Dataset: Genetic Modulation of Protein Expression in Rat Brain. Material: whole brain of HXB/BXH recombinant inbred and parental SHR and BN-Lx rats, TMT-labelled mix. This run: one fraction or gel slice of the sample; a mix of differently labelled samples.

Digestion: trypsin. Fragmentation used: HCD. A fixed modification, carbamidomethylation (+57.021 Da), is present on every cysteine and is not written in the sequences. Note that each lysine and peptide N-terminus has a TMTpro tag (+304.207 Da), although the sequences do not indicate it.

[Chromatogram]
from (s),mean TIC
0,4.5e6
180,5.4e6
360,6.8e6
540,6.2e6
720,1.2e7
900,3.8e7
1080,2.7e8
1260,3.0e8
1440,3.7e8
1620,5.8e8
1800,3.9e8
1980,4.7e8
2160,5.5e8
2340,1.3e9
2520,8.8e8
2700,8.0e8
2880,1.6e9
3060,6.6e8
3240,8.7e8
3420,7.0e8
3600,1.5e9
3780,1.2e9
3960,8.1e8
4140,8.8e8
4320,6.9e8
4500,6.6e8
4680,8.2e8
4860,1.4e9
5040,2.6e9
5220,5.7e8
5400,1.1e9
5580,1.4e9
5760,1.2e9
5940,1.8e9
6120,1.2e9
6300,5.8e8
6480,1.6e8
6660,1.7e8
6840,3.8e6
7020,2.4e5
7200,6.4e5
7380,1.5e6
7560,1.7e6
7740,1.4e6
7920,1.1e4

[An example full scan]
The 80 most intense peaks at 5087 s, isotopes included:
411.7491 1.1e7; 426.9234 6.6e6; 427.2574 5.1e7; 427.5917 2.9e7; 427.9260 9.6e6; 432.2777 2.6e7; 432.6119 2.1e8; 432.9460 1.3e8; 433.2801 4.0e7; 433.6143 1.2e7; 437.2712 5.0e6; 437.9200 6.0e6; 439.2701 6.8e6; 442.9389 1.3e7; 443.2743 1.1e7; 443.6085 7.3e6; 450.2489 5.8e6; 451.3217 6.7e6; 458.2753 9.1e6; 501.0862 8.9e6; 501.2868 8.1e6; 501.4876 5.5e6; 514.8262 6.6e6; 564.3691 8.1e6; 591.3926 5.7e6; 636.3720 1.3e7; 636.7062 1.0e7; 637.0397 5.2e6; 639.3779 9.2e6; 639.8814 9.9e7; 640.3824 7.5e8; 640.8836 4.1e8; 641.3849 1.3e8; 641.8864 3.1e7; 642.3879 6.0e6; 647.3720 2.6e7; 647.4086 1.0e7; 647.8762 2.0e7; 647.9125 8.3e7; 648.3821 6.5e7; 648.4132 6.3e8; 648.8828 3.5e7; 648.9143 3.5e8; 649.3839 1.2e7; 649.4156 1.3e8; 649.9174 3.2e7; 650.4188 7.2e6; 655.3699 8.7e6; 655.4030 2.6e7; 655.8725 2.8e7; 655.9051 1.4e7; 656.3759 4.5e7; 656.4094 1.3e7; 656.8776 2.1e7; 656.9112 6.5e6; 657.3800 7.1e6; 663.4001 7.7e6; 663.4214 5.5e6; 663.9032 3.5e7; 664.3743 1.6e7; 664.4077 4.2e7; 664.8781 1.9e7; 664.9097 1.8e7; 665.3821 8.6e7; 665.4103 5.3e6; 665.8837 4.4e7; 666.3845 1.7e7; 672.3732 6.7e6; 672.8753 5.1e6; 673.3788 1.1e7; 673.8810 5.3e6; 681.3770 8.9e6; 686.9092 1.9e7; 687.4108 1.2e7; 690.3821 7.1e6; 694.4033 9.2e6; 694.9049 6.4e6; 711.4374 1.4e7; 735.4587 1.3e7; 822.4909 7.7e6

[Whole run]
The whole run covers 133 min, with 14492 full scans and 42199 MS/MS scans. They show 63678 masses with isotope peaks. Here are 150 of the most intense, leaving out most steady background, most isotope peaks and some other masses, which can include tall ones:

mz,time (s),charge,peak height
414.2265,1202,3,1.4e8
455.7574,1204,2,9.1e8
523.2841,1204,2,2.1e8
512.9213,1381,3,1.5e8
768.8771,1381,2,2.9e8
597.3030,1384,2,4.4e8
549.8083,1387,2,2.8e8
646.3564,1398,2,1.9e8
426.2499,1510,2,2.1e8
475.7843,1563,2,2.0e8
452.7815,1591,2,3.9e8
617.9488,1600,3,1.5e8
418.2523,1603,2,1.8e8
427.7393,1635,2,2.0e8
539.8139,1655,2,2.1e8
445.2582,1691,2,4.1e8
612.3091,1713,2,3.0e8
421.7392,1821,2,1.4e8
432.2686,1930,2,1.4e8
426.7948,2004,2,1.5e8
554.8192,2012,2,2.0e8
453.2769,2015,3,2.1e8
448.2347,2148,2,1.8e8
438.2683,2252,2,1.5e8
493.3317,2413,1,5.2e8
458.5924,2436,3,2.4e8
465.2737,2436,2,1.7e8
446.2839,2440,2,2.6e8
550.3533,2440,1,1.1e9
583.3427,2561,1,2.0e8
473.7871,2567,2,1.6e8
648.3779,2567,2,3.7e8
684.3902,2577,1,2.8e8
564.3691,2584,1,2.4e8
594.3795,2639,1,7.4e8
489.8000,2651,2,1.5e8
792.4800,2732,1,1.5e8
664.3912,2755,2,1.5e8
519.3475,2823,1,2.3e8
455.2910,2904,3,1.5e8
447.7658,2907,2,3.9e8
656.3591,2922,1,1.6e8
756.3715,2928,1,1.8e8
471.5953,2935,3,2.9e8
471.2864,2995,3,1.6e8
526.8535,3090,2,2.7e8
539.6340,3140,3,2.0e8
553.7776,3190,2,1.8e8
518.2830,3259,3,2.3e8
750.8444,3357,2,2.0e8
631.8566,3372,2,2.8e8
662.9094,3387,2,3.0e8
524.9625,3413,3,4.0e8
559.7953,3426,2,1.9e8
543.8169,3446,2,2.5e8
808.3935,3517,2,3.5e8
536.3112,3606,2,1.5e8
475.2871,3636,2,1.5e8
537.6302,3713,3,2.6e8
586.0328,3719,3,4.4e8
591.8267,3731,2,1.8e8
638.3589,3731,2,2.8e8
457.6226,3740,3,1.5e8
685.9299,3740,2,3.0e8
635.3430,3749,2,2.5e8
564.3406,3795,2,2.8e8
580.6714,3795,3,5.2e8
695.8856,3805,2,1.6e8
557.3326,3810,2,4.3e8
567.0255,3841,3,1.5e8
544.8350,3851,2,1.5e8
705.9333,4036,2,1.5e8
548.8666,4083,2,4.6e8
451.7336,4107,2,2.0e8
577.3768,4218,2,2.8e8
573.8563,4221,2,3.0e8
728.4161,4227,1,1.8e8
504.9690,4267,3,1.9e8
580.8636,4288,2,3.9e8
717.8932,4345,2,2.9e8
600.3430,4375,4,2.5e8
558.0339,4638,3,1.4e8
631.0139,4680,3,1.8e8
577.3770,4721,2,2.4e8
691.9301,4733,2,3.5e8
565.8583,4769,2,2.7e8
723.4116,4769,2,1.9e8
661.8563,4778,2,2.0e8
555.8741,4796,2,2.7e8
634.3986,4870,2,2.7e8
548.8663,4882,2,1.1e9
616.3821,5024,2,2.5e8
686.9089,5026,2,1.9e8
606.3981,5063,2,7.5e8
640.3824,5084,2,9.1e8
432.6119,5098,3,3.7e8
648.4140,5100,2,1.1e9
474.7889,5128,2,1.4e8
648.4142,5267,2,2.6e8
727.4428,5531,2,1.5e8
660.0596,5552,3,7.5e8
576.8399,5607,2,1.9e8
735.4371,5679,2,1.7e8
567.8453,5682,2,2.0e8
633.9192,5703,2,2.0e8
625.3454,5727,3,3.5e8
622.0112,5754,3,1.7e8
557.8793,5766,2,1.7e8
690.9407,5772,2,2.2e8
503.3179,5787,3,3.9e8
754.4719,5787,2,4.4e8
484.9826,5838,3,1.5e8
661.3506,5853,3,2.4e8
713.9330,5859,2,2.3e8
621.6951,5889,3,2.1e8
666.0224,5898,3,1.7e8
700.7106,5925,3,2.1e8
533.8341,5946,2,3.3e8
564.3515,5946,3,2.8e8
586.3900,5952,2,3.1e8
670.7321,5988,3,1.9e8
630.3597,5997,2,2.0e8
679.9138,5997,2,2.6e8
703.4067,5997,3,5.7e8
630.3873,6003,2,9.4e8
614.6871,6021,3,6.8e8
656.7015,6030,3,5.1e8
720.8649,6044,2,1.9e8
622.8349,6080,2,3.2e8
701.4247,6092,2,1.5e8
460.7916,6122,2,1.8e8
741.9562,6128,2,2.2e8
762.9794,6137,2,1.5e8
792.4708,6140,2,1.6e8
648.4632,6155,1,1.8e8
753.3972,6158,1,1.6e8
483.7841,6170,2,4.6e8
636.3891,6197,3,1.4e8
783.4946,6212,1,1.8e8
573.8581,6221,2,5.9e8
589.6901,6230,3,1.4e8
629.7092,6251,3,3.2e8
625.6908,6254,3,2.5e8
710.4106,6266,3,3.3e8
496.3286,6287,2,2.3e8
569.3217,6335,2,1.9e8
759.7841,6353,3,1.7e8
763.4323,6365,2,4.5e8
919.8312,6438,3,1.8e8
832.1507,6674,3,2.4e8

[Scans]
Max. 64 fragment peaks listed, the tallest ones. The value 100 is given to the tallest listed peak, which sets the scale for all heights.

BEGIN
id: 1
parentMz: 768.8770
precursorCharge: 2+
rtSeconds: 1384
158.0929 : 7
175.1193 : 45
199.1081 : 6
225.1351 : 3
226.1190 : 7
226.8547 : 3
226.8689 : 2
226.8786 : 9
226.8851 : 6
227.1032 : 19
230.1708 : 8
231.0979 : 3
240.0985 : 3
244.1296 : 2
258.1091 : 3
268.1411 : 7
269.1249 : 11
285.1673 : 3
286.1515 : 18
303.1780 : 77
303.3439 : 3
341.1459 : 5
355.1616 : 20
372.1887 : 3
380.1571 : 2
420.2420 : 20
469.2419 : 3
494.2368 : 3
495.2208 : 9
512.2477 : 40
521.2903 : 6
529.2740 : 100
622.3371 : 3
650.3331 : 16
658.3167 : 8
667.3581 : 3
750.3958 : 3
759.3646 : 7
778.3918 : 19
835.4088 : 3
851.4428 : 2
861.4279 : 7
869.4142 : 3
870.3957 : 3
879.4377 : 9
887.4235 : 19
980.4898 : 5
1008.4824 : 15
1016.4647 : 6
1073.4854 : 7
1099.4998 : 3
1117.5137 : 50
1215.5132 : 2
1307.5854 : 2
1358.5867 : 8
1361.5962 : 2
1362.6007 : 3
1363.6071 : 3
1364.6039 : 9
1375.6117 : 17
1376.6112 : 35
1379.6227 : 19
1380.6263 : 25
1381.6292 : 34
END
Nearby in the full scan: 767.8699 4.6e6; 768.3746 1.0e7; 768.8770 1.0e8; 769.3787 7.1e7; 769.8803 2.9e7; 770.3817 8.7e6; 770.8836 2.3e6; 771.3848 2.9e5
ID: DTEQTEPEQR
How sure: 0.99
Runners-up: none
What each peak is: y4+ 529.2740 | y2+ 303.1780 | y9+ 1117.5137 | y1+ 175.1193 | y4-NH3+ 512.2477 | b1+ 420.2420 | PEQ internal 355.1616 | EP internal 227.1032 | b4+ 778.3918 | y7+ 887.4235 | y2-NH3+ 286.1515 | b3+ 650.3331 | b6+ 1008.4824 | b5+ 879.4377 | y5+ 658.3167 | y6+ 759.3646 | y1-NH3+ 158.0929 | b5-H2O+ 861.4279 | b2+ 521.2903 | EP-CO internal 199.1081 | y8+ 1016.4647 | a6+ 980.4898 | y9-H2O+ 1099.4998 | y2-H2O+ 285.1673 | EQ-H2O internal 240.0985 | TE internal 231.0979 | y7-NH3+ 870.3957 | a3+ 622.3371 | a4+ 750.3958 | EQ internal 258.1091 | y7-H2O+ 869.4142 | a5+ 851.4428

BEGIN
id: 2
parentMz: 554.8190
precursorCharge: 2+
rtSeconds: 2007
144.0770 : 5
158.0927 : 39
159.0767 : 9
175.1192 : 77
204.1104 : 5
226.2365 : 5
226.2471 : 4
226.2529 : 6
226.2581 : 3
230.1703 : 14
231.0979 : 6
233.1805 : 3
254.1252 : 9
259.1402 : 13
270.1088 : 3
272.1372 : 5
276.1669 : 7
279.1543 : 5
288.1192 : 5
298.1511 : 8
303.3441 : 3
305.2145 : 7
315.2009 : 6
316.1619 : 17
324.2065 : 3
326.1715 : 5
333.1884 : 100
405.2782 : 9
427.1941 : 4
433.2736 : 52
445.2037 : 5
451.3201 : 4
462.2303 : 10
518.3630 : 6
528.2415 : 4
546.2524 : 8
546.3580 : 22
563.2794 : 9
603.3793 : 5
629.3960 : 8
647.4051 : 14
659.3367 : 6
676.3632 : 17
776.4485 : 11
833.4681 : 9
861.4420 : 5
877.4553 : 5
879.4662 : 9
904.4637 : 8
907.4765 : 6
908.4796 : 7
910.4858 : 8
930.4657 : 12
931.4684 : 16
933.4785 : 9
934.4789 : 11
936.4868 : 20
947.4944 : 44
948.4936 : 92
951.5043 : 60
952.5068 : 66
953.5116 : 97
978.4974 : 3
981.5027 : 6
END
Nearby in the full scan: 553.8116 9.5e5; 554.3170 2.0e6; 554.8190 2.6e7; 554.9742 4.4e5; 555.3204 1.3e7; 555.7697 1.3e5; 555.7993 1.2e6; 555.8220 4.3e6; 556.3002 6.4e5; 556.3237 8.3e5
ID: QLTEGTR
How sure: 0.99
Runners-up: none
What each peak is: y3+ 333.1884 | y1+ 175.1192 | b1+ 433.2736 | y1-NH3+ 158.0927 | b2+ 546.3580 | y6+ 676.3632 | y3-NH3+ 316.1619 | b3+ 647.4051 | y2-NH3+ 259.1402 | b4+ 776.4485 | y4+ 462.2303 | y5+ 563.2794 | b5+ 833.4681 | a1+ 405.2782 | GT internal 159.0767 | b3-H2O+ 629.3960 | y5-NH3+ 546.2524 | y2+ 276.1669 | tag ion 305.2145 | y6-NH3+ 659.3367 | TE internal 231.0979 | a2+ 518.3630 | y4-NH3+ 445.2037 | TEG internal 288.1192 | TEG-H2O internal 270.1088

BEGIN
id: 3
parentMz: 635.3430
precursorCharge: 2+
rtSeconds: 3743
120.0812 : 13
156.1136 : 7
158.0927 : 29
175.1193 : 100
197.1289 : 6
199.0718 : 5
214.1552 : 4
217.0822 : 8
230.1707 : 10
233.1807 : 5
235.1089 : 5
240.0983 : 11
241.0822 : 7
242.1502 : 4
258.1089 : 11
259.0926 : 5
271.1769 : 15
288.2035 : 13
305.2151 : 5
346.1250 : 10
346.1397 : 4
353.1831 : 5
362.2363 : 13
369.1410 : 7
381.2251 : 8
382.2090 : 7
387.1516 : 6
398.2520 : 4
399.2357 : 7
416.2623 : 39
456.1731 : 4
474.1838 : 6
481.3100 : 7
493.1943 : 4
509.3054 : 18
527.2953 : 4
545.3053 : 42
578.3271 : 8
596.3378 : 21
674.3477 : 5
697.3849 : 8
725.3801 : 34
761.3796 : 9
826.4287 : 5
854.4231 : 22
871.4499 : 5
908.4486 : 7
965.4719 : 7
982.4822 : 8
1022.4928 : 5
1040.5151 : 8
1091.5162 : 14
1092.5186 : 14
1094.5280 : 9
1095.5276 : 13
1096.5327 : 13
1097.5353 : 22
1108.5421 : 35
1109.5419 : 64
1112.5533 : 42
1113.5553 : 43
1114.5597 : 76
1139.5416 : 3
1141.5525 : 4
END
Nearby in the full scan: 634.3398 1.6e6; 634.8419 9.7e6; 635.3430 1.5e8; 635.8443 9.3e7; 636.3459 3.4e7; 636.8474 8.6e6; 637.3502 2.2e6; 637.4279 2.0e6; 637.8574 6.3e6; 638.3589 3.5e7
ID: GFSEEQLR
How sure: 0.99
Runners-up: none
What each peak is: y1+ 175.1193 | y4+ 545.3053 | y3+ 416.2623 | b4+ 725.3801 | y1-NH3+ 158.0927 | b5+ 854.4231 | b3+ 596.3378 | b2+ 509.3054 | y2-NH3+ 271.1769 | y2+ 288.2035 | b1+ 362.2363 | imm(F) 120.0812 | EQ internal 258.1089 | EQ-H2O internal 240.0983 | SEE internal 346.1250 | y6+ 761.3796 | a4+ 697.3849 | SE internal 217.0822 | b3-H2O+ 578.3271 | b6+ 982.4822 | a2+ 481.3100 | EE-H2O internal 241.0822 | EEQ-H2O internal 369.1410 | y3-NH3+ 399.2357 | y7+ 908.4486 | EEQ internal 387.1516 | SEEQ internal 474.1838 | FS internal 235.1089 | EE internal 259.0926 | y5+ 674.3477 | SE-H2O internal 199.0718 | a5+ 826.4287 | tag ion 305.2151 | QL internal 242.1502 | y4-H2O+ 527.2953 | QL-CO internal 214.1552 | y3-H2O+ 398.2520 | FSEE internal 493.1943

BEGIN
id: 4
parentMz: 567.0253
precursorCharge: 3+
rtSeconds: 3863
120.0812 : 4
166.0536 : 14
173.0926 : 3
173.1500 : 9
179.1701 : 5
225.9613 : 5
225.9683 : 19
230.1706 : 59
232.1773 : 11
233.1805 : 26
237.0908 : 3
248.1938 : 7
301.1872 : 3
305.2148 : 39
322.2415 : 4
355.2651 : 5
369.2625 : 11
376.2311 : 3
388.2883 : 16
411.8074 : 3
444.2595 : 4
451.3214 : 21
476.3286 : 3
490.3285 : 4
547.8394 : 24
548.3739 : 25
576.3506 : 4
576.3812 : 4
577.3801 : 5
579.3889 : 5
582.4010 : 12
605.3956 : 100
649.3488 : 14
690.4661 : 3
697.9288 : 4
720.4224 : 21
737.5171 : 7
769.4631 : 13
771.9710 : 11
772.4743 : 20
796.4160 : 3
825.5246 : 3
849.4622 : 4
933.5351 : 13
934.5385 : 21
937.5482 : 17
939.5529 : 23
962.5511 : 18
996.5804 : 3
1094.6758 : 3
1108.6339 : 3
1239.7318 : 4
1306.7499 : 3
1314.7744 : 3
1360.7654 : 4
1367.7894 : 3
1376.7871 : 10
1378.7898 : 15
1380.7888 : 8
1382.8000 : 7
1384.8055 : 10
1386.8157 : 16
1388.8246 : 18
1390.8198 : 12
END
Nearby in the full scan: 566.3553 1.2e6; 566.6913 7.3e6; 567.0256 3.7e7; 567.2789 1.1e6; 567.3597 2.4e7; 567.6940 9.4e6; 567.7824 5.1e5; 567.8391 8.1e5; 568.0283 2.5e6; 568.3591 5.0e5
ID: KLEDGPK
How sure: 0.99
Runners-up: none
What each peak is: y3+ 605.3956 | tag ion 305.2148 | y2+ 548.3739 | b4++ 547.8394 | y1+ 451.3214 | y4+ 720.4224 | y6+ 962.5511 | b1++ 369.2625 | b1+ 737.5171 | y5+ 849.4622 | b5++ 576.3506 | b3++ 490.3285 | b4+ 1094.6758

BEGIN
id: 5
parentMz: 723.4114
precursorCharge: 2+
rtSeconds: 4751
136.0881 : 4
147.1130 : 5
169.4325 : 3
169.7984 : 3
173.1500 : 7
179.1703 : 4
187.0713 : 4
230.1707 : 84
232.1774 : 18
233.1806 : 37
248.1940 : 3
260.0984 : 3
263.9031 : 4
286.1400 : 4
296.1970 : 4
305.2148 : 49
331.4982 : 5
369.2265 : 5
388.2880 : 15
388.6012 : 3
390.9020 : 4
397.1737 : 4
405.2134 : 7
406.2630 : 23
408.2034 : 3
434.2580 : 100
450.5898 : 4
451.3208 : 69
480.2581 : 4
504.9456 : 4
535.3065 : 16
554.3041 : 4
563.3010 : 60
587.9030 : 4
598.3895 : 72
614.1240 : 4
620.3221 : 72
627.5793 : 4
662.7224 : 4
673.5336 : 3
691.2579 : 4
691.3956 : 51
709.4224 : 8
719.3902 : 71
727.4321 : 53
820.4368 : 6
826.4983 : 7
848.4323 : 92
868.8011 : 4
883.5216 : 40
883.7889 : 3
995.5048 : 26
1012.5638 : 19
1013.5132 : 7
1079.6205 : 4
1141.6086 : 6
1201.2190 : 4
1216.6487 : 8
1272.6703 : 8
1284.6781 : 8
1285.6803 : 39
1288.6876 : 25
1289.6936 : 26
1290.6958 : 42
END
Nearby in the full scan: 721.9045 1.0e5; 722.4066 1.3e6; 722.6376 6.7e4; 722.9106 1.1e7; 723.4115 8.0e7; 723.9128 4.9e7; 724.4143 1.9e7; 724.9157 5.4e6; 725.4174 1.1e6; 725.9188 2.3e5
ID: EEGVEFK
How sure: 0.99
Runners-up: none
What each peak is: b1+ 434.2580 | b5+ 848.4323 | y2+ 598.3895 | b3+ 620.3221 | b4+ 719.3902 | y1+ 451.3208 | b2+ 563.3010 | y3+ 727.4321 | a4+ 691.3956 | tag ion 305.2148 | y5+ 883.5216 | b6+ 995.5048 | a1+ 406.2630 | y6+ 1012.5638 | a2+ 535.3065 | y3-H2O+ 709.4224 | y4+ 826.4983 | a5+ 820.4368 | EG internal 187.0713 | EGV internal 286.1400

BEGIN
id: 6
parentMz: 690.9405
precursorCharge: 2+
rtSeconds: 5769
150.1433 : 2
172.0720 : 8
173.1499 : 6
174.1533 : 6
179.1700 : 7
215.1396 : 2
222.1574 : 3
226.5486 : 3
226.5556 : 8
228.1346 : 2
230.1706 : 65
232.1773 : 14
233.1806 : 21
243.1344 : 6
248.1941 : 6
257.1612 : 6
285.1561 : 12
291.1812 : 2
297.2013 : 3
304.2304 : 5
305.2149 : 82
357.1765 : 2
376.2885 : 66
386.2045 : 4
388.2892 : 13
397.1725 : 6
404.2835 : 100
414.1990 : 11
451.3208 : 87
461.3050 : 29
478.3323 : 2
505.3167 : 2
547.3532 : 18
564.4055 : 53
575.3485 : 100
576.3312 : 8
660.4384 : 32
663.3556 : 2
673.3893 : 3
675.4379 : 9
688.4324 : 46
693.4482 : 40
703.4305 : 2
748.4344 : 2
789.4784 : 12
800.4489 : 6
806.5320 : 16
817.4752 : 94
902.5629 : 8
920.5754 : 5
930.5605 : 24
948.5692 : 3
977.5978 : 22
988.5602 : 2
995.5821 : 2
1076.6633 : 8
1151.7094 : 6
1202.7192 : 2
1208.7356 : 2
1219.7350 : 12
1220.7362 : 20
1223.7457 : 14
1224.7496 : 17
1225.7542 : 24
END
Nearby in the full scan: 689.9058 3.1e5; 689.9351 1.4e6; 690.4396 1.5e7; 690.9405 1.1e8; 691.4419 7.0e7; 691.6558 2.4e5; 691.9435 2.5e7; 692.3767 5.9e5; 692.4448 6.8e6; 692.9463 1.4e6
ID: VGNIEIK
How sure: 0.98
Runners-up: none
What each peak is: b3+ 575.3485 | b1+ 404.2835 | b5+ 817.4752 | y1+ 451.3208 | tag ion 305.2149 | a1+ 376.2885 | y2+ 564.4055 | b4+ 688.4324 | y3+ 693.4482 | a4+ 660.4384 | b2+ 461.3050 | b6+ 930.5605 | y6+ 977.5978 | a3+ 547.3532 | y4+ 806.5320 | a5+ 789.4784 | GNI internal 285.1561 | GNIE internal 414.1990 | y3-H2O+ 675.4379 | GN internal 172.0720 | y5-H2O+ 902.5629 | b5-NH3+ 800.4489 | IE internal 243.1344 | y5+ 920.5754 | NIE internal 357.1765 | IE-CO internal 215.1396 | NI internal 228.1346

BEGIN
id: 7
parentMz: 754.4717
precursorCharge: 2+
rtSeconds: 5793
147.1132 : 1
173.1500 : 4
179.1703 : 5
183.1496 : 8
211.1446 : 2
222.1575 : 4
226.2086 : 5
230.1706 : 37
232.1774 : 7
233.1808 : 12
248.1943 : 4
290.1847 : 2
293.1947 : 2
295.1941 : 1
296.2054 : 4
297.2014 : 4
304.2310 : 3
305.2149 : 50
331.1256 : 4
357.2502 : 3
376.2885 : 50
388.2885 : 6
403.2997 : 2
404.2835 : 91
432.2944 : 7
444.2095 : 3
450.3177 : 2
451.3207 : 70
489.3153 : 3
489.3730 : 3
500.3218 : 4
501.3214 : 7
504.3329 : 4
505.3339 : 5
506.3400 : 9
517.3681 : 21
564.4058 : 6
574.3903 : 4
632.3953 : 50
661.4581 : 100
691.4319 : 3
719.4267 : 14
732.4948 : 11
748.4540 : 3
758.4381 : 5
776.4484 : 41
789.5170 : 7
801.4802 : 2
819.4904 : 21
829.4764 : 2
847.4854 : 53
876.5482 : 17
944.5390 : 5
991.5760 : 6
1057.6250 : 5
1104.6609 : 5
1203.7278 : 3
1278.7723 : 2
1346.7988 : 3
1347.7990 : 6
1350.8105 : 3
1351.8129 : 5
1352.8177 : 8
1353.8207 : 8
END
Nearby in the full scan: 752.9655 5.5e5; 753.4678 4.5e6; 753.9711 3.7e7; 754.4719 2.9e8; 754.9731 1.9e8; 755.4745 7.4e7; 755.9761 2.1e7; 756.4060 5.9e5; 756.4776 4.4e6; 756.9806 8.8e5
ID: VLDSGAPIK
How sure: 0.99
Runners-up: none
What each peak is: y3+ 661.4581 | b1+ 404.2835 | y1+ 451.3207 | b6+ 847.4854 | a1+ 376.2885 | b3+ 632.3953 | tag ion 305.2149 | b5+ 776.4484 | b2+ 517.3681 | a6+ 819.4904 | y6+ 876.5482 | b4+ 719.4267 | y4+ 732.4948 | PI-CO internal 183.1496 | y5+ 789.5170 | y7+ 991.5760 | y2+ 564.4058 | b7+ 944.5390 | b5-H2O+ 758.4381 | b8+ 1057.6250 | y8+ 1104.6609 | DSGA internal 331.1256 | a5+ 748.4540 | a4+ 691.4319 | a2+ 489.3730 | PI internal 211.1446 | b6-H2O+ 829.4764

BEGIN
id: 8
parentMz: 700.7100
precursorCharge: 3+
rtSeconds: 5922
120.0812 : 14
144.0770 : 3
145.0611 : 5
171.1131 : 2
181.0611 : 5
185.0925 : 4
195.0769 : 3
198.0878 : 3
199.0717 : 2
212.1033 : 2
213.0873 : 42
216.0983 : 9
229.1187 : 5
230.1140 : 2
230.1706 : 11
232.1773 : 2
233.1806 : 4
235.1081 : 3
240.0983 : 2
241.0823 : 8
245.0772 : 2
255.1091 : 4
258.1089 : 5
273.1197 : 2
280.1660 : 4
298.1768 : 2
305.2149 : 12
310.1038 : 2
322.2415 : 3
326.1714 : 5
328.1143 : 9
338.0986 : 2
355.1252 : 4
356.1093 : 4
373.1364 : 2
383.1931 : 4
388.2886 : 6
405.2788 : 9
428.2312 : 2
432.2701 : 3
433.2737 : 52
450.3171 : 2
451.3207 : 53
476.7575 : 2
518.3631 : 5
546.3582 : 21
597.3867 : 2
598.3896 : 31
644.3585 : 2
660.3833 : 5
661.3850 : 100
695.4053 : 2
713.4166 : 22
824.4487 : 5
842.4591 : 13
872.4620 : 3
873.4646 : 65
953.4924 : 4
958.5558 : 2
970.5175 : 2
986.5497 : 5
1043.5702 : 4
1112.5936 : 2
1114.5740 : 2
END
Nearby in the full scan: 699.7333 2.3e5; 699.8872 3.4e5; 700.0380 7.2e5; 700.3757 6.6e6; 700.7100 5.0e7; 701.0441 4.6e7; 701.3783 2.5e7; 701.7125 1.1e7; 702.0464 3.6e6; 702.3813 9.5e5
ID: QIDPDLGSQEDFK
How sure: 0.99
Runners-up: none
What each peak is: b3+ 661.3850 | b5+ 873.4646 | y1+ 451.3207 | b1+ 433.2737 | DP internal 213.0873 | y2+ 598.3896 | y3+ 713.4166 | b2+ 546.3582 | imm(F) 120.0812 | y4+ 842.4591 | tag ion 305.2149 | a1+ 405.2788 | SQ internal 216.0983 | DPD internal 328.1143 | a2+ 518.3631 | y4-H2O+ 824.4487 | b6+ 986.5497 | GS internal 145.0611 | IDP internal 326.1714 | QE internal 258.1089 | ID internal 229.1187 | DP-CO internal 185.0925 | GSQ-H2O internal 255.1091 | PDLG internal 383.1931 | y5-NH3+ 953.4924 | b7+ 1043.5702 | QED-H2O internal 355.1252 | SQ-H2O internal 198.0878 | y5-H2O++ 476.7575 | QED internal 373.1364 | QE-H2O internal 240.0983 | b8-H2O+ 1112.5936 | LG internal 171.1131 | QE-CO internal 230.1140 | GSQ internal 273.1197 | a6+ 958.5558 | b3-NH3+ 644.3585 | y7+ 1114.5740 | ED internal 245.0772 | y5+ 970.5175 | y3-H2O+ 695.4053

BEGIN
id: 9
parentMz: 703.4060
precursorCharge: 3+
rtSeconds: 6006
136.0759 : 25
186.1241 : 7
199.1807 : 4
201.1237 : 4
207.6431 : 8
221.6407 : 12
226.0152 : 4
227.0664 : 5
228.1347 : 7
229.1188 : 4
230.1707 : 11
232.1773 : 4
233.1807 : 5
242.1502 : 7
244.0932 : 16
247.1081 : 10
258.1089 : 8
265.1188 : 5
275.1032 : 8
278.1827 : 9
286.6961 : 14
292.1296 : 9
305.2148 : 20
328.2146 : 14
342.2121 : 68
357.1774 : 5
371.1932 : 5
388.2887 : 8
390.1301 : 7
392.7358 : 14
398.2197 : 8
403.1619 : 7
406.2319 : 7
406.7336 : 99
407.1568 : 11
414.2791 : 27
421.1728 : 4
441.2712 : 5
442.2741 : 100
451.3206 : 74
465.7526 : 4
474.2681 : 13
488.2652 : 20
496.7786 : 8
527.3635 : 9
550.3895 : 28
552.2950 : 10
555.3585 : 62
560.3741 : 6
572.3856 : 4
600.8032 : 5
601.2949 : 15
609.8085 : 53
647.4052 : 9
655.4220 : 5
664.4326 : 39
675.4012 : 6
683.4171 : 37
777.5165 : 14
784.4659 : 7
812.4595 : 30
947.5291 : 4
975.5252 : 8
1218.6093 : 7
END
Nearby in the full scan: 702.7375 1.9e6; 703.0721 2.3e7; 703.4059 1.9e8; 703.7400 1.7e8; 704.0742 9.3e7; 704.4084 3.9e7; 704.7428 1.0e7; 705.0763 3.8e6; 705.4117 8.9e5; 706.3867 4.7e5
ID: HLQEYQDLLNVK
How sure: 0.99
Runners-up: none
What each peak is: b1+ 442.2741 | b4++ 406.7336 | y1+ 451.3206 | b3++ 342.2121 | b2+ 555.3585 | b7++ 609.8085 | y3+ 664.4326 | b3+ 683.4171 | b4+ 812.4595 | y2+ 550.3895 | a1+ 414.2791 | imm(Y) 136.0759 | b5++ 488.2652 | tag ion 305.2148 | QD internal 244.0932 | b7-NH3++ 601.2949 | y4+ 777.5165 | b1++ 221.6407 | YQD internal 407.1568 | b6++ 552.2950 | a2+ 527.3635 | y3-NH3+ 647.4052 | YQ internal 292.1296 | b2++ 278.1827 | b5+ 975.5252 | QE internal 258.1089 | b4-NH3++ 398.2197 | LQ internal 242.1502 | QEY-H2O internal 403.1619 | a4+ 784.4659 | LN internal 228.1347 | b7+ 1218.6093 | QDL internal 357.1774 | a3+ 655.4220 | b7-H2O++ 600.8032 | LQE internal 371.1932 | a5+ 947.5291 | DL-CO internal 201.1237 | QEY internal 421.1728 | DL internal 229.1188

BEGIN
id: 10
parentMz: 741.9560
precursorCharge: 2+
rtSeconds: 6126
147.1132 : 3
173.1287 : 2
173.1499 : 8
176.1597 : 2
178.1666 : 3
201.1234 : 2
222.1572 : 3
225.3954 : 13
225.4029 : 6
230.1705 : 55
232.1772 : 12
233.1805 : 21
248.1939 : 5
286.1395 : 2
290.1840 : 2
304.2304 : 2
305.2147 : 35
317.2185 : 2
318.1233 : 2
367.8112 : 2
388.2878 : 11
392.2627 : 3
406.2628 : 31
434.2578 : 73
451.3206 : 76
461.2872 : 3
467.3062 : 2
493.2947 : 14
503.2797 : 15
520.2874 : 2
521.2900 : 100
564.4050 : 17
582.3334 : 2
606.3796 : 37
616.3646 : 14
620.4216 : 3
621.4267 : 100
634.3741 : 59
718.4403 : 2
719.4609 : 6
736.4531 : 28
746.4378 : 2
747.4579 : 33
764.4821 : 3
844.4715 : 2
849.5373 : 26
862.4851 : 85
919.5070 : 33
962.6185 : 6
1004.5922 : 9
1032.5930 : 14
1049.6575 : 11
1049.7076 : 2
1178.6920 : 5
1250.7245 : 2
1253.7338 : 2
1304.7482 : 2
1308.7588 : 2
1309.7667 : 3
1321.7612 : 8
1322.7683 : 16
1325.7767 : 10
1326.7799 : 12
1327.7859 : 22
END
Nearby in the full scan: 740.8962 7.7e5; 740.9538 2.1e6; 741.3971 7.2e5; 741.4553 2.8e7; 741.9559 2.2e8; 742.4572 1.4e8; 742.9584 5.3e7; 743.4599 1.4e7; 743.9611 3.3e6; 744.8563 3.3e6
ID: ESILDGLK
How sure: 0.60
Runners-up: ESLIDGIK [0.35]
What each peak is, assuming the first: b2+ 521.2900 | y3+ 621.4267 | b5+ 862.4851 | y1+ 451.3206 | b1+ 434.2578 | b3+ 634.3741 | a3+ 606.3796 | tag ion 305.2147 | b4+ 747.4579 | b6+ 919.5070 | a1+ 406.2628 | y4+ 736.4531 | y5+ 849.5373 | y2+ 564.4050 | b2-H2O+ 503.2797 | a2+ 493.2947 | b7+ 1032.5930 | b3-H2O+ 616.3646 | y7+ 1049.6575 | a7+ 1004.5922 | a4+ 719.4609 | y6+ 962.6185 | SI-CO internal 173.1287 | b5-H2O+ 844.4715 | LDG internal 286.1395 | y4-H2O+ 718.4403 | SI internal 201.1234

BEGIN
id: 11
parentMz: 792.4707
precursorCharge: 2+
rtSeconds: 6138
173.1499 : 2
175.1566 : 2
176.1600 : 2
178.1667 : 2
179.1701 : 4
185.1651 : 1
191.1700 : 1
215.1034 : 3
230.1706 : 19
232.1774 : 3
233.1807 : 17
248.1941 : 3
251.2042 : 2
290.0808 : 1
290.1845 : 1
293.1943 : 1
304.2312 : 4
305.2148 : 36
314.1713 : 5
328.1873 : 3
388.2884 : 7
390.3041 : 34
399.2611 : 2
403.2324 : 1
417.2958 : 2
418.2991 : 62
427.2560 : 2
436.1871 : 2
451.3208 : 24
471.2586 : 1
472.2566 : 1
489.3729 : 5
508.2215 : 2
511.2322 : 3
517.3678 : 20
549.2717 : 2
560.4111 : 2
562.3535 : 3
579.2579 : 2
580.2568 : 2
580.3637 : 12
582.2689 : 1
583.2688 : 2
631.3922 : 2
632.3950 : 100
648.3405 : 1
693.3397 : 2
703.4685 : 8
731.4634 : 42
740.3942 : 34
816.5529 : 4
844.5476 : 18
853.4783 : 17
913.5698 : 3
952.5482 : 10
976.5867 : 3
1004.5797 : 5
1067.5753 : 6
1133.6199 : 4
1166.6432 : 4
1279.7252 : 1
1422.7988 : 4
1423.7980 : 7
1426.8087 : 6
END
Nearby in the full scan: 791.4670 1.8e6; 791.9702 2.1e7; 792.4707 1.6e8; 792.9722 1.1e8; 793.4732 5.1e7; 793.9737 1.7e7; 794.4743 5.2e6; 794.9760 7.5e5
ID: LVDVICEK
How sure: 0.99
Runners-up: none
What each peak is: b3+ 632.3950 | b1+ 418.2991 | b4+ 731.4634 | tag ion 305.2148 | y3+ 740.3942 | a1+ 390.3041 | y1+ 451.3208 | b2+ 517.3678 | b5+ 844.5476 | y4+ 853.4783 | y2+ 580.3637 | y5+ 952.5482 | a4+ 703.4685 | y6+ 1067.5753 | a2+ 489.3729 | b6+ 1004.5797 | VDV internal 314.1713 | y7+ 1166.6432 | a5+ 816.5529 | b7+ 1133.6199 | DVI internal 328.1873 | a6+ 976.5867 | y2-H2O+ 562.3535 | VD internal 215.1034 | VDVI internal 427.2560 | CE internal 290.0808

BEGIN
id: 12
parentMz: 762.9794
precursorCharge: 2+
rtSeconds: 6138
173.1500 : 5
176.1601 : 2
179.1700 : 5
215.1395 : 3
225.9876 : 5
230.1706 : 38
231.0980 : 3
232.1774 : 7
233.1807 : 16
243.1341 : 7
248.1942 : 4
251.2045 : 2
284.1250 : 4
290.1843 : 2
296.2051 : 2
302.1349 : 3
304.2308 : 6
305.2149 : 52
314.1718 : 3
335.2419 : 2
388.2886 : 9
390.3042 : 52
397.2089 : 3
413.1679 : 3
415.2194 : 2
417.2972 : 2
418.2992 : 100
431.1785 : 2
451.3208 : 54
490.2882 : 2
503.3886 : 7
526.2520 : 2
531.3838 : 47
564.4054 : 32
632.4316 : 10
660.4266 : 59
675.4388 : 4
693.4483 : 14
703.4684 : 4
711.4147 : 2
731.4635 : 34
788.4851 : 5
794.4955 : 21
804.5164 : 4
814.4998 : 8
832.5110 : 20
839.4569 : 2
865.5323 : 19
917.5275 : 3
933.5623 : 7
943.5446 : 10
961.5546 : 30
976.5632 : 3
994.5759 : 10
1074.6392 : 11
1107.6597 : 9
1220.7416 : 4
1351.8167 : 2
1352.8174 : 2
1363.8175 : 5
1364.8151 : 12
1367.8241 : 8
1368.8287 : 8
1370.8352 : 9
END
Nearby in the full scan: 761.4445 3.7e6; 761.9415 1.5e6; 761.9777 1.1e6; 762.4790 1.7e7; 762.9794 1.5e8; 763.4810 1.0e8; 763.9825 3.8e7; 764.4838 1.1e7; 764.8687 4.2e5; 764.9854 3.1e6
ID: LLEATELK
How sure: 0.99
Runners-up: none
What each peak is: b1+ 418.2992 | b3+ 660.4266 | y1+ 451.3208 | tag ion 305.2149 | a1+ 390.3042 | b2+ 531.3838 | b4+ 731.4635 | y2+ 564.4054 | b6+ 961.5546 | y4+ 794.4955 | b5+ 832.5110 | y5+ 865.5323 | y3+ 693.4483 | b7+ 1074.6392 | y6+ 994.5759 | b6-H2O+ 943.5446 | a3+ 632.4316 | y7+ 1107.6597 | b5-H2O+ 814.4998 | a6+ 933.5623 | a2+ 503.3886 | LE internal 243.1341 | a4+ 703.4684 | a5+ 804.5164 | EAT-H2O internal 284.1250 | y3-H2O+ 675.4388 | y6-H2O+ 976.5632 | LEA internal 314.1718 | TE internal 231.0980 | EAT internal 302.1349 | LE-CO internal 215.1395 | LEAT internal 415.2194 | EATE internal 431.1785

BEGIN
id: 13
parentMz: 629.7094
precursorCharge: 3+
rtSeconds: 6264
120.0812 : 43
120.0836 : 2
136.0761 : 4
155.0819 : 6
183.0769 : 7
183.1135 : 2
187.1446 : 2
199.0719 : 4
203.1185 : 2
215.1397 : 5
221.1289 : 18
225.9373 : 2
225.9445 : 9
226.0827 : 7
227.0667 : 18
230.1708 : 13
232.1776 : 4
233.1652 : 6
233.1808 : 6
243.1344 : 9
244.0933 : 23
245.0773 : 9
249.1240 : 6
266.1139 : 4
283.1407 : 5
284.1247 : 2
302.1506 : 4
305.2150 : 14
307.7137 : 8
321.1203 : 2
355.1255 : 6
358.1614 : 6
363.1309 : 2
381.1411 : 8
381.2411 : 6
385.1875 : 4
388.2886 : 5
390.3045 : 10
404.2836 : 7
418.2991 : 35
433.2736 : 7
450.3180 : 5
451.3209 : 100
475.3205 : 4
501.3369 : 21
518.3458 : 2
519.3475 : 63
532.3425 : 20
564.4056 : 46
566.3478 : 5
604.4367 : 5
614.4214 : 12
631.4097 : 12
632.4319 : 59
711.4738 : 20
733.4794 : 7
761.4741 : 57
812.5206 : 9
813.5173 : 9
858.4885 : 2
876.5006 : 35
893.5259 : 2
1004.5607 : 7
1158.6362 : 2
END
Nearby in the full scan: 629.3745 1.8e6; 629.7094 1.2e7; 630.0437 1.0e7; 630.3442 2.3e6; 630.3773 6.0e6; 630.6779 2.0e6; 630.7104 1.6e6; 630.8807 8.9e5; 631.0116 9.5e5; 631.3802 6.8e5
ID: LTLEDQATFIK
How sure: 0.99
Runners-up: none
What each peak is: y1+ 451.3209 | b2+ 519.3475 | b3+ 632.4319 | b4+ 761.4741 | y2+ 564.4056 | imm(F) 120.0812 | b5+ 876.5006 | b1+ 418.2991 | DQ internal 244.0933 | b2-H2O+ 501.3369 | y3+ 711.4738 | TF-CO internal 221.1289 | ED-H2O internal 227.0667 | tag ion 305.2150 | b3-H2O+ 614.4214 | a1+ 390.3045 | ED internal 245.0773 | y4+ 812.5206 | LE internal 243.1344 | b6+ 1004.5607 | a4+ 733.4794 | y5-H2O++ 433.2736 | TF internal 249.1240 | LED internal 358.1614 | a3+ 604.4367 | TL internal 215.1397 | TL-CO internal 187.1446 | b5-H2O+ 858.4885 | b8-H2O+ 1158.6362

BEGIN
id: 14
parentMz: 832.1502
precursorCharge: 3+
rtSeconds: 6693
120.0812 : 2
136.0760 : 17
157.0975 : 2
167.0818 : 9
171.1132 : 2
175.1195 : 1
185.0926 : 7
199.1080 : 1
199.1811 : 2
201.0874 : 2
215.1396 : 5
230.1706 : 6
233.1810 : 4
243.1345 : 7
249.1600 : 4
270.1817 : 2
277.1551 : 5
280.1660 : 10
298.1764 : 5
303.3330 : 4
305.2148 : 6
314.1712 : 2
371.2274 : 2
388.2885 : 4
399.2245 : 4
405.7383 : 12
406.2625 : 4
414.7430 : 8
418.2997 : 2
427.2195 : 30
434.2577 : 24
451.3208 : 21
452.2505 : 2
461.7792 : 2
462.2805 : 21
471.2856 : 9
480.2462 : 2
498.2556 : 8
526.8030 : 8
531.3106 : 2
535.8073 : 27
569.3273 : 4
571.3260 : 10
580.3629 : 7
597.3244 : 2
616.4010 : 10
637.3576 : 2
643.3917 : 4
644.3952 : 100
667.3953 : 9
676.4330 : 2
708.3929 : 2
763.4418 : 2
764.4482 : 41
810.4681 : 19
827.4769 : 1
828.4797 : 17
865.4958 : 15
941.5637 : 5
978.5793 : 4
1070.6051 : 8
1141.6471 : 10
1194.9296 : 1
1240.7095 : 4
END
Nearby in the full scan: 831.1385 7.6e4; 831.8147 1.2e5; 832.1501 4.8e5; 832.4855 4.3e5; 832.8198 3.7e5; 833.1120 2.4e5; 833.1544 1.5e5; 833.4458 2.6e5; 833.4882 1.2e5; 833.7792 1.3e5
ID: EPLPSLEAVYLITPSEK
How sure: 0.99
Runners-up: none
What each peak is: b3+ 644.3952 | y4+ 764.4482 | PSLE internal 427.2195 | b1+ 434.2577 | y1+ 451.3208 | b5-H2O+ 810.4681 | b5+ 828.4797 | imm(Y) 136.0760 | y5+ 865.4958 | a3+ 616.4010 | b8+ 1141.6471 | LPS-H2O internal 280.1660 | PS-H2O internal 167.0818 | y3+ 667.3953 | PSLEA internal 498.2556 | b7+ 1070.6051 | PS internal 185.0926 | LE internal 243.1345 | y2+ 580.3629 | tag ion 305.2148 | b6+ 941.5637 | YL internal 277.1551 | IT internal 215.1396 | LPS internal 298.1764 | y6+ 978.5793 | YL-CO internal 249.1600 | ITPS internal 399.2245 | b9+ 1240.7095 | a1+ 406.2625 | PLPSLE internal 637.3576 | LEA internal 314.1712 | EA internal 201.0874 | b2+ 531.3106 | PS-CO internal 157.0975 | PSLEAV internal 597.3244 | AV internal 171.1132 | TP internal 199.1080

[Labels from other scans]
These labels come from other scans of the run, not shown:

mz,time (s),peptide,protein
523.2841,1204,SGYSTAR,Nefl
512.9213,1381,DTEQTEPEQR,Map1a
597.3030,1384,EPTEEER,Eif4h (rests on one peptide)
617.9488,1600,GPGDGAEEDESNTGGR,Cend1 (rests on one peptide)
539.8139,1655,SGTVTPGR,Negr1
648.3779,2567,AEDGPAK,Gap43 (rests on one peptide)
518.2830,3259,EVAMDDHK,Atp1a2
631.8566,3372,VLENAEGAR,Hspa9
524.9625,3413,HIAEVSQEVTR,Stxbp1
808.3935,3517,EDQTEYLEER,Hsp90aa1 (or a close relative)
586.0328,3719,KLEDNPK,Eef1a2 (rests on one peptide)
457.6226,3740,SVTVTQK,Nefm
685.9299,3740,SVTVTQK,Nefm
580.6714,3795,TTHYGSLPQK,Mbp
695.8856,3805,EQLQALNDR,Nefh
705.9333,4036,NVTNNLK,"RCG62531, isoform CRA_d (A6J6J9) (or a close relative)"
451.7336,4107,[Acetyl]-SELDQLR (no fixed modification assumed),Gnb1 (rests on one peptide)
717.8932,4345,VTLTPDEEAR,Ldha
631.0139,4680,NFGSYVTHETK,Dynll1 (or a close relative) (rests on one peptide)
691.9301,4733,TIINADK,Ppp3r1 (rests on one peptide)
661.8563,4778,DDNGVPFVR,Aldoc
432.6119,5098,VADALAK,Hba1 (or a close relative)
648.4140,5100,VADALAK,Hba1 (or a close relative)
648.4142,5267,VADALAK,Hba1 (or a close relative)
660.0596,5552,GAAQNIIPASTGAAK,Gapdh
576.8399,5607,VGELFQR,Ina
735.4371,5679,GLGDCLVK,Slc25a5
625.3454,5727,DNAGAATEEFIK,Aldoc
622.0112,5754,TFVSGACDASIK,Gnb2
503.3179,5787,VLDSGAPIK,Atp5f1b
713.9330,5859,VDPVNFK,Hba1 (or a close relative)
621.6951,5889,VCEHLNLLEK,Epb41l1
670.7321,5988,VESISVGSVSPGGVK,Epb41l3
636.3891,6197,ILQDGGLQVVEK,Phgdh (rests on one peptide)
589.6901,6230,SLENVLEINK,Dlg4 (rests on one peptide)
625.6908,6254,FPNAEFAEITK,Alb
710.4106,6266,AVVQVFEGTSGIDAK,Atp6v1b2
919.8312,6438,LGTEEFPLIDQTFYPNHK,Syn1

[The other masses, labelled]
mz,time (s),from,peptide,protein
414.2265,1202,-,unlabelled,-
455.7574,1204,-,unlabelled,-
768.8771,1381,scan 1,DTEQTEPEQR,Map1a
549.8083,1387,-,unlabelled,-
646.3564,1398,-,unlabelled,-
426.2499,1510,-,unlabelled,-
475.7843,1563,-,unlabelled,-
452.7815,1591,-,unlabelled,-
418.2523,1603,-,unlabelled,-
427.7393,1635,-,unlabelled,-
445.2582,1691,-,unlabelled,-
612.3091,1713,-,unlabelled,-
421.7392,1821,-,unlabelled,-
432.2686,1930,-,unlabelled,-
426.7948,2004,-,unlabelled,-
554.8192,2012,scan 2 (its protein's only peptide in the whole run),QLTEGTR,Bin1 (rests on one peptide)
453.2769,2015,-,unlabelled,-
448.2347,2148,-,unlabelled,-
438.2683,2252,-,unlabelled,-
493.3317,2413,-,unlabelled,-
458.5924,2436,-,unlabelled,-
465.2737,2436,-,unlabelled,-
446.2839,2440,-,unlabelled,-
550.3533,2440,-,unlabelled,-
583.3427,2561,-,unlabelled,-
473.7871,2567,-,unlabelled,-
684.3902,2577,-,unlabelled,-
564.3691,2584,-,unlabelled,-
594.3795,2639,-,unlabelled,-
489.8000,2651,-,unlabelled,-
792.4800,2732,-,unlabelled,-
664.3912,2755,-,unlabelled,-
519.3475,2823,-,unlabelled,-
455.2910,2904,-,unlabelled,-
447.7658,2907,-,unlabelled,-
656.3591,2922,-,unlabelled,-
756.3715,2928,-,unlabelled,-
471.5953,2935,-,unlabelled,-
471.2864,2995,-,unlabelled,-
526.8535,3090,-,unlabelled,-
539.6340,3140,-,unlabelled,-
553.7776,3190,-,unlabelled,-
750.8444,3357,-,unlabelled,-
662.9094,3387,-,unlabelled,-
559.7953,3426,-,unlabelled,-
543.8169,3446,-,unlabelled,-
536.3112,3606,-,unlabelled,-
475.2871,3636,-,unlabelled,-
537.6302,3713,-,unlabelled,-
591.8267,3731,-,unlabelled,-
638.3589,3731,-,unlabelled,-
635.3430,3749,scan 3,GFSEEQLR,Tagln3
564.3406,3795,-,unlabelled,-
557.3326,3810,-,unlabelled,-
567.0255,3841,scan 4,KLEDGPK,Eef1a1
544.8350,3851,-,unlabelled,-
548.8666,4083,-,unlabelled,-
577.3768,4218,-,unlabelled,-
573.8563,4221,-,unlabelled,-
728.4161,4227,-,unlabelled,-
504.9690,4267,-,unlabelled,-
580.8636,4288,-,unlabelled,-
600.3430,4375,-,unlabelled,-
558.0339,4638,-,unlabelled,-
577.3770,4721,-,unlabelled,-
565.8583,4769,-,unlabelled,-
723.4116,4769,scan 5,EEGVEFK,Dld
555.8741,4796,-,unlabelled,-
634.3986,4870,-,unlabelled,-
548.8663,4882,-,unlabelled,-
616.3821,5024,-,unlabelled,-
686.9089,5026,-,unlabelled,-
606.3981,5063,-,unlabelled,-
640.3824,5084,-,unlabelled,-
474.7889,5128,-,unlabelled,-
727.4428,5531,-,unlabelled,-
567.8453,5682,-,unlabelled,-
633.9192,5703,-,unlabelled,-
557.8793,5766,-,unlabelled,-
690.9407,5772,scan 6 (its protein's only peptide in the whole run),VGNIEIK,Actr2 (rests on one peptide)
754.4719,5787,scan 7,VLDSGAPIK,Atp5f1b
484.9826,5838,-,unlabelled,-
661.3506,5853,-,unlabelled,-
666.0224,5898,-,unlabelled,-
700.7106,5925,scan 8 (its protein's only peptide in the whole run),QIDPDLGSQEDFK,Slc3a2 (rests on one peptide)
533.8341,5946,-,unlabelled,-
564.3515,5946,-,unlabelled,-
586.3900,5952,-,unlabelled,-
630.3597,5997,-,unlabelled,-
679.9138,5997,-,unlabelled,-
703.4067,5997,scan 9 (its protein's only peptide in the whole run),HLQEYQDLLNVK,Gfap (rests on one peptide)
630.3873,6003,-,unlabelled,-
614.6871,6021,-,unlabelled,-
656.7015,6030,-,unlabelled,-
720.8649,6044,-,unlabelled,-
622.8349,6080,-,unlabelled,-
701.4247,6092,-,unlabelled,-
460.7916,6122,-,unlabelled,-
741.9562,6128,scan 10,ESILDGLK (I or L uncertain),Ahcyl1 (or a close relative)
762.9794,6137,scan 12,LLEATELK,Sptan1
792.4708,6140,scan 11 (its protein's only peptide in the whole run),LVDVICEK,Rab3a (rests on one peptide)
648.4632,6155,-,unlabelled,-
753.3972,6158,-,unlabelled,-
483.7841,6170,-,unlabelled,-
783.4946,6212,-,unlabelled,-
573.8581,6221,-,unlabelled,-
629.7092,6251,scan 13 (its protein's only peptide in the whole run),LTLEDQATFIK,Dag1 (rests on one peptide)
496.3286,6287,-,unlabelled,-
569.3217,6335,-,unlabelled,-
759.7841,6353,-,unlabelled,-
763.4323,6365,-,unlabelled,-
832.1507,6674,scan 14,EPLPSLEAVYLITPSEK,Stxbp1

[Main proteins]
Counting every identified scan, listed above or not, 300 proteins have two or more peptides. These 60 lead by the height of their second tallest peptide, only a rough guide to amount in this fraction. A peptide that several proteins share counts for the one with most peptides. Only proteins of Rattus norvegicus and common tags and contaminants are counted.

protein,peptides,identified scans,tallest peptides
"Syntaxin-binding protein 1 (Stxbp1, P61765)",2,9,4.0e8 2.4e8
"Transgelin-3 (Tagln3, P37805)",2,49,2.5e8 2.3e8
"Hemoglobin subunit alpha-1/2 (Hba1, P01946)",3,26,1.1e9 2.3e8 2.6e6
"Fructose-bisphosphate aldolase C (Aldoc, P09117)",5,30,3.5e8 2.0e8 1.0e8
"Guanine nucleotide-binding protein G(I)/G(S)/G(T) subunit beta-2 (Gnb2, P54313)",2,10,1.7e8 1.4e8
"Neuronal growth regulator 1 (Negr1, Q9Z0J8)",2,4,2.1e8 1.4e8
"Sodium/potassium-transporting ATPase subunit alpha-2 (Atp1a2, P06686)",5,21,2.3e8 1.1e8 5.3e7
"Albumin (Alb, P02770)",3,7,2.5e8 1.0e8 5.3e6
"Neurofilament light polypeptide (Nefl, P19527)",4,13,2.1e8 9.7e7 4.1e7
"Microtubule-associated protein 2 (Map2, P15146)",10,33,1.0e8 9.2e7 4.0e7
"Band 4.1-like protein 1 (Epb41l1, Q9WTP0)",5,14,2.1e8 7.5e7 3.4e6
"Plasma membrane calcium-transporting ATPase 1 (Atp2b1, P11505)",5,29,1.0e8 7.4e7 3.8e7
"RCG62531, isoform CRA_d (rCG_62531, A6J6J9)",3,11,1.5e8 6.4e7 2.7e7
"Tubulin beta-4B chain (Tubb4b, Q6P9T8) (or a close relative)",7,34,6.3e7 6.3e7 3.4e7
"Sodium/potassium-transporting ATPase subunit alpha-3 (Atp1a3, P06687)",3,10,7.5e7 6.2e7 1.1e6
"Microtubule-associated protein 1B (Map1b, P15205)",4,16,7.2e7 5.8e7 5.7e7
"ATP synthase F(1) complex subunit alpha, mitochondrial (Atp5f1a, P15999)",5,27,1.1e8 5.7e7 3.7e7
"Microtubule-associated protein 1A (Map1a, P34926)",5,26,2.9e8 5.7e7 1.1e7
"Solute carrier family 25 member 3 (Slc25a3, P16036)",2,5,6.9e7 5.7e7
"Synaptosomal-associated protein 25 (Snap25, P60881)",5,10,1.4e8 4.7e7 6.7e6
"Clathrin heavy chain 1 (Cltc, P11442)",8,15,6.2e7 4.4e7 3.6e7
"Elongation factor 1-alpha 1 (Eef1a1, P62630)",2,7,1.5e8 4.1e7
"Spectrin alpha chain, non-erythrocytic 1 (Sptan1, P16086)",7,16,1.5e8 3.9e7 2.9e7
"Glycogen phosphorylase, brain form (Pygb, P53534)",2,6,7.6e7 3.9e7
"Contactin-1 (Cntn1, Q63198)",6,9,8.4e7 3.8e7 2.7e6
"Vesicle-fusing ATPase (Nsf, Q9QUL6)",5,8,1.4e8 3.6e7 2.5e6
"Complex I assembly factor ACAD9, mitochondrial (Acad9, B1WC61)",3,6,4.8e7 3.4e7 2.8e7
"Cytoplasmic dynein 1 heavy chain 1 (Dync1h1, P38650)",8,14,9.7e7 3.2e7 2.4e7
"Neurofilament heavy polypeptide (Nefh, P16884)",2,11,1.6e8 2.9e7
"ATP synthase F(1) complex catalytic subunit beta, mitochondrial (Atp5f1b, P10719)",3,18,4.4e8 2.8e7 2.3e7
"V-type proton ATPase subunit B, brain isoform (Atp6v1b2, P62815)",3,7,3.3e8 2.8e7 1.1e7
"Unconventional myosin-Va (Myo5a, Q9QYF3)",4,7,6.5e7 2.7e7 9.5e6
"Spectrin beta chain, non-erythrocytic 2 (Sptbn2, Q9QWN8)",6,8,3.4e7 2.5e7 1.4e7
"Vinculin (Vcl, P85972)",2,2,2.6e7 2.5e7
"Regulator of G-protein signaling 7 (Rgs7, P49803)",2,4,4.7e7 2.2e7
"Malate dehydrogenase, mitochondrial (Mdh2, P04636)",3,10,1.3e8 2.1e7 1.4e7
"Dihydrolipoyl dehydrogenase, mitochondrial (Dld, Q6P6R2)",2,8,1.9e8 2.0e7
"Rab GDP dissociation inhibitor alpha (Gdi1, P50398)",5,13,5.9e7 1.9e7 9.5e6
"Plectin (Plec, P30427)",7,12,2.7e7 1.9e7 7.7e6
"Heterogeneous nuclear ribonucleoprotein Q (Syncrip, Q7TP47)",2,5,3.5e7 1.9e7
"Erythrocyte membrane protein band 4.1-like 3 (Epb41l3, A6KF70)",4,5,1.9e8 1.8e7 1.4e6
"116 kDa U5 small nuclear ribonucleoprotein component (Eftud2, F1LM66)",3,4,2.8e7 1.8e7 7.4e6
"Dynamin-like GTPase OPA1, mitochondrial (Opa1, Q2TA68)",4,10,3.7e7 1.7e7 1.5e7
"Stress-70 protein, mitochondrial (Hspa9, P48721)",2,10,2.8e8 1.7e7
"L-lactate dehydrogenase A chain (Ldha, P04642)",2,10,2.9e8 1.7e7
"Synaptogyrin 3 (Syngr3, D4ABK1)",2,5,3.6e7 1.7e7
"AP-2 complex subunit alpha-2 (Ap2a2, P18484)",7,16,5.8e7 1.6e7 9.1e6
"Neuronal pentraxin receptor (Nptxr, O35764)",2,3,2.7e7 1.5e7
"Endoplasmic reticulum chaperone BiP (Hspa5, P06761)",3,10,7.5e7 1.4e7 1.3e7
"Heterogeneous nuclear ribonucleoproteins A2/B1 (Hnrnpa2b1, A7VJC2)",3,5,8.5e7 1.4e7 1.8e6
"MAGUK p55 subfamily member 2 (Mpp2, D3ZAA9)",4,8,1.4e7 1.3e7 1.0e7
"S-adenosylhomocysteine hydrolase-like protein 1 (Ahcyl1, B5DFN2)",5,6,2.2e8 1.3e7 6.0e6
"Elongation factor 2 (Eef2, P05197)",3,5,1.1e8 1.3e7 9.3e5
"Ankyrin 1 (Ank1, A0A8I5ZJ94)",3,5,4.1e7 1.3e7 6.2e6
"Heat shock 70 kDa protein 4L (Hspa4l, F7F2F3)",2,5,7.4e7 1.3e7
"Probable proton-coupled zinc antiporter SLC30A3 (Slc30a3, Q6QIX3)",2,4,1.6e7 1.3e7
"Glyceraldehyde-3-phosphate dehydrogenase (Gapdh, P04797)",2,24,7.5e8 1.2e7
"Actin, cytoplasmic 2 (Actg1, P63259) (or a close relative)",4,5,1.4e7 1.2e7 4.0e6
"Protein bassoon (Bsn, O88778)",3,5,1.3e7 1.2e7 2.5e5
"Centriole, cilia and spindle-associated protein (Ccsap, A0ABK0LGN9)",2,5,2.2e7 1.2e7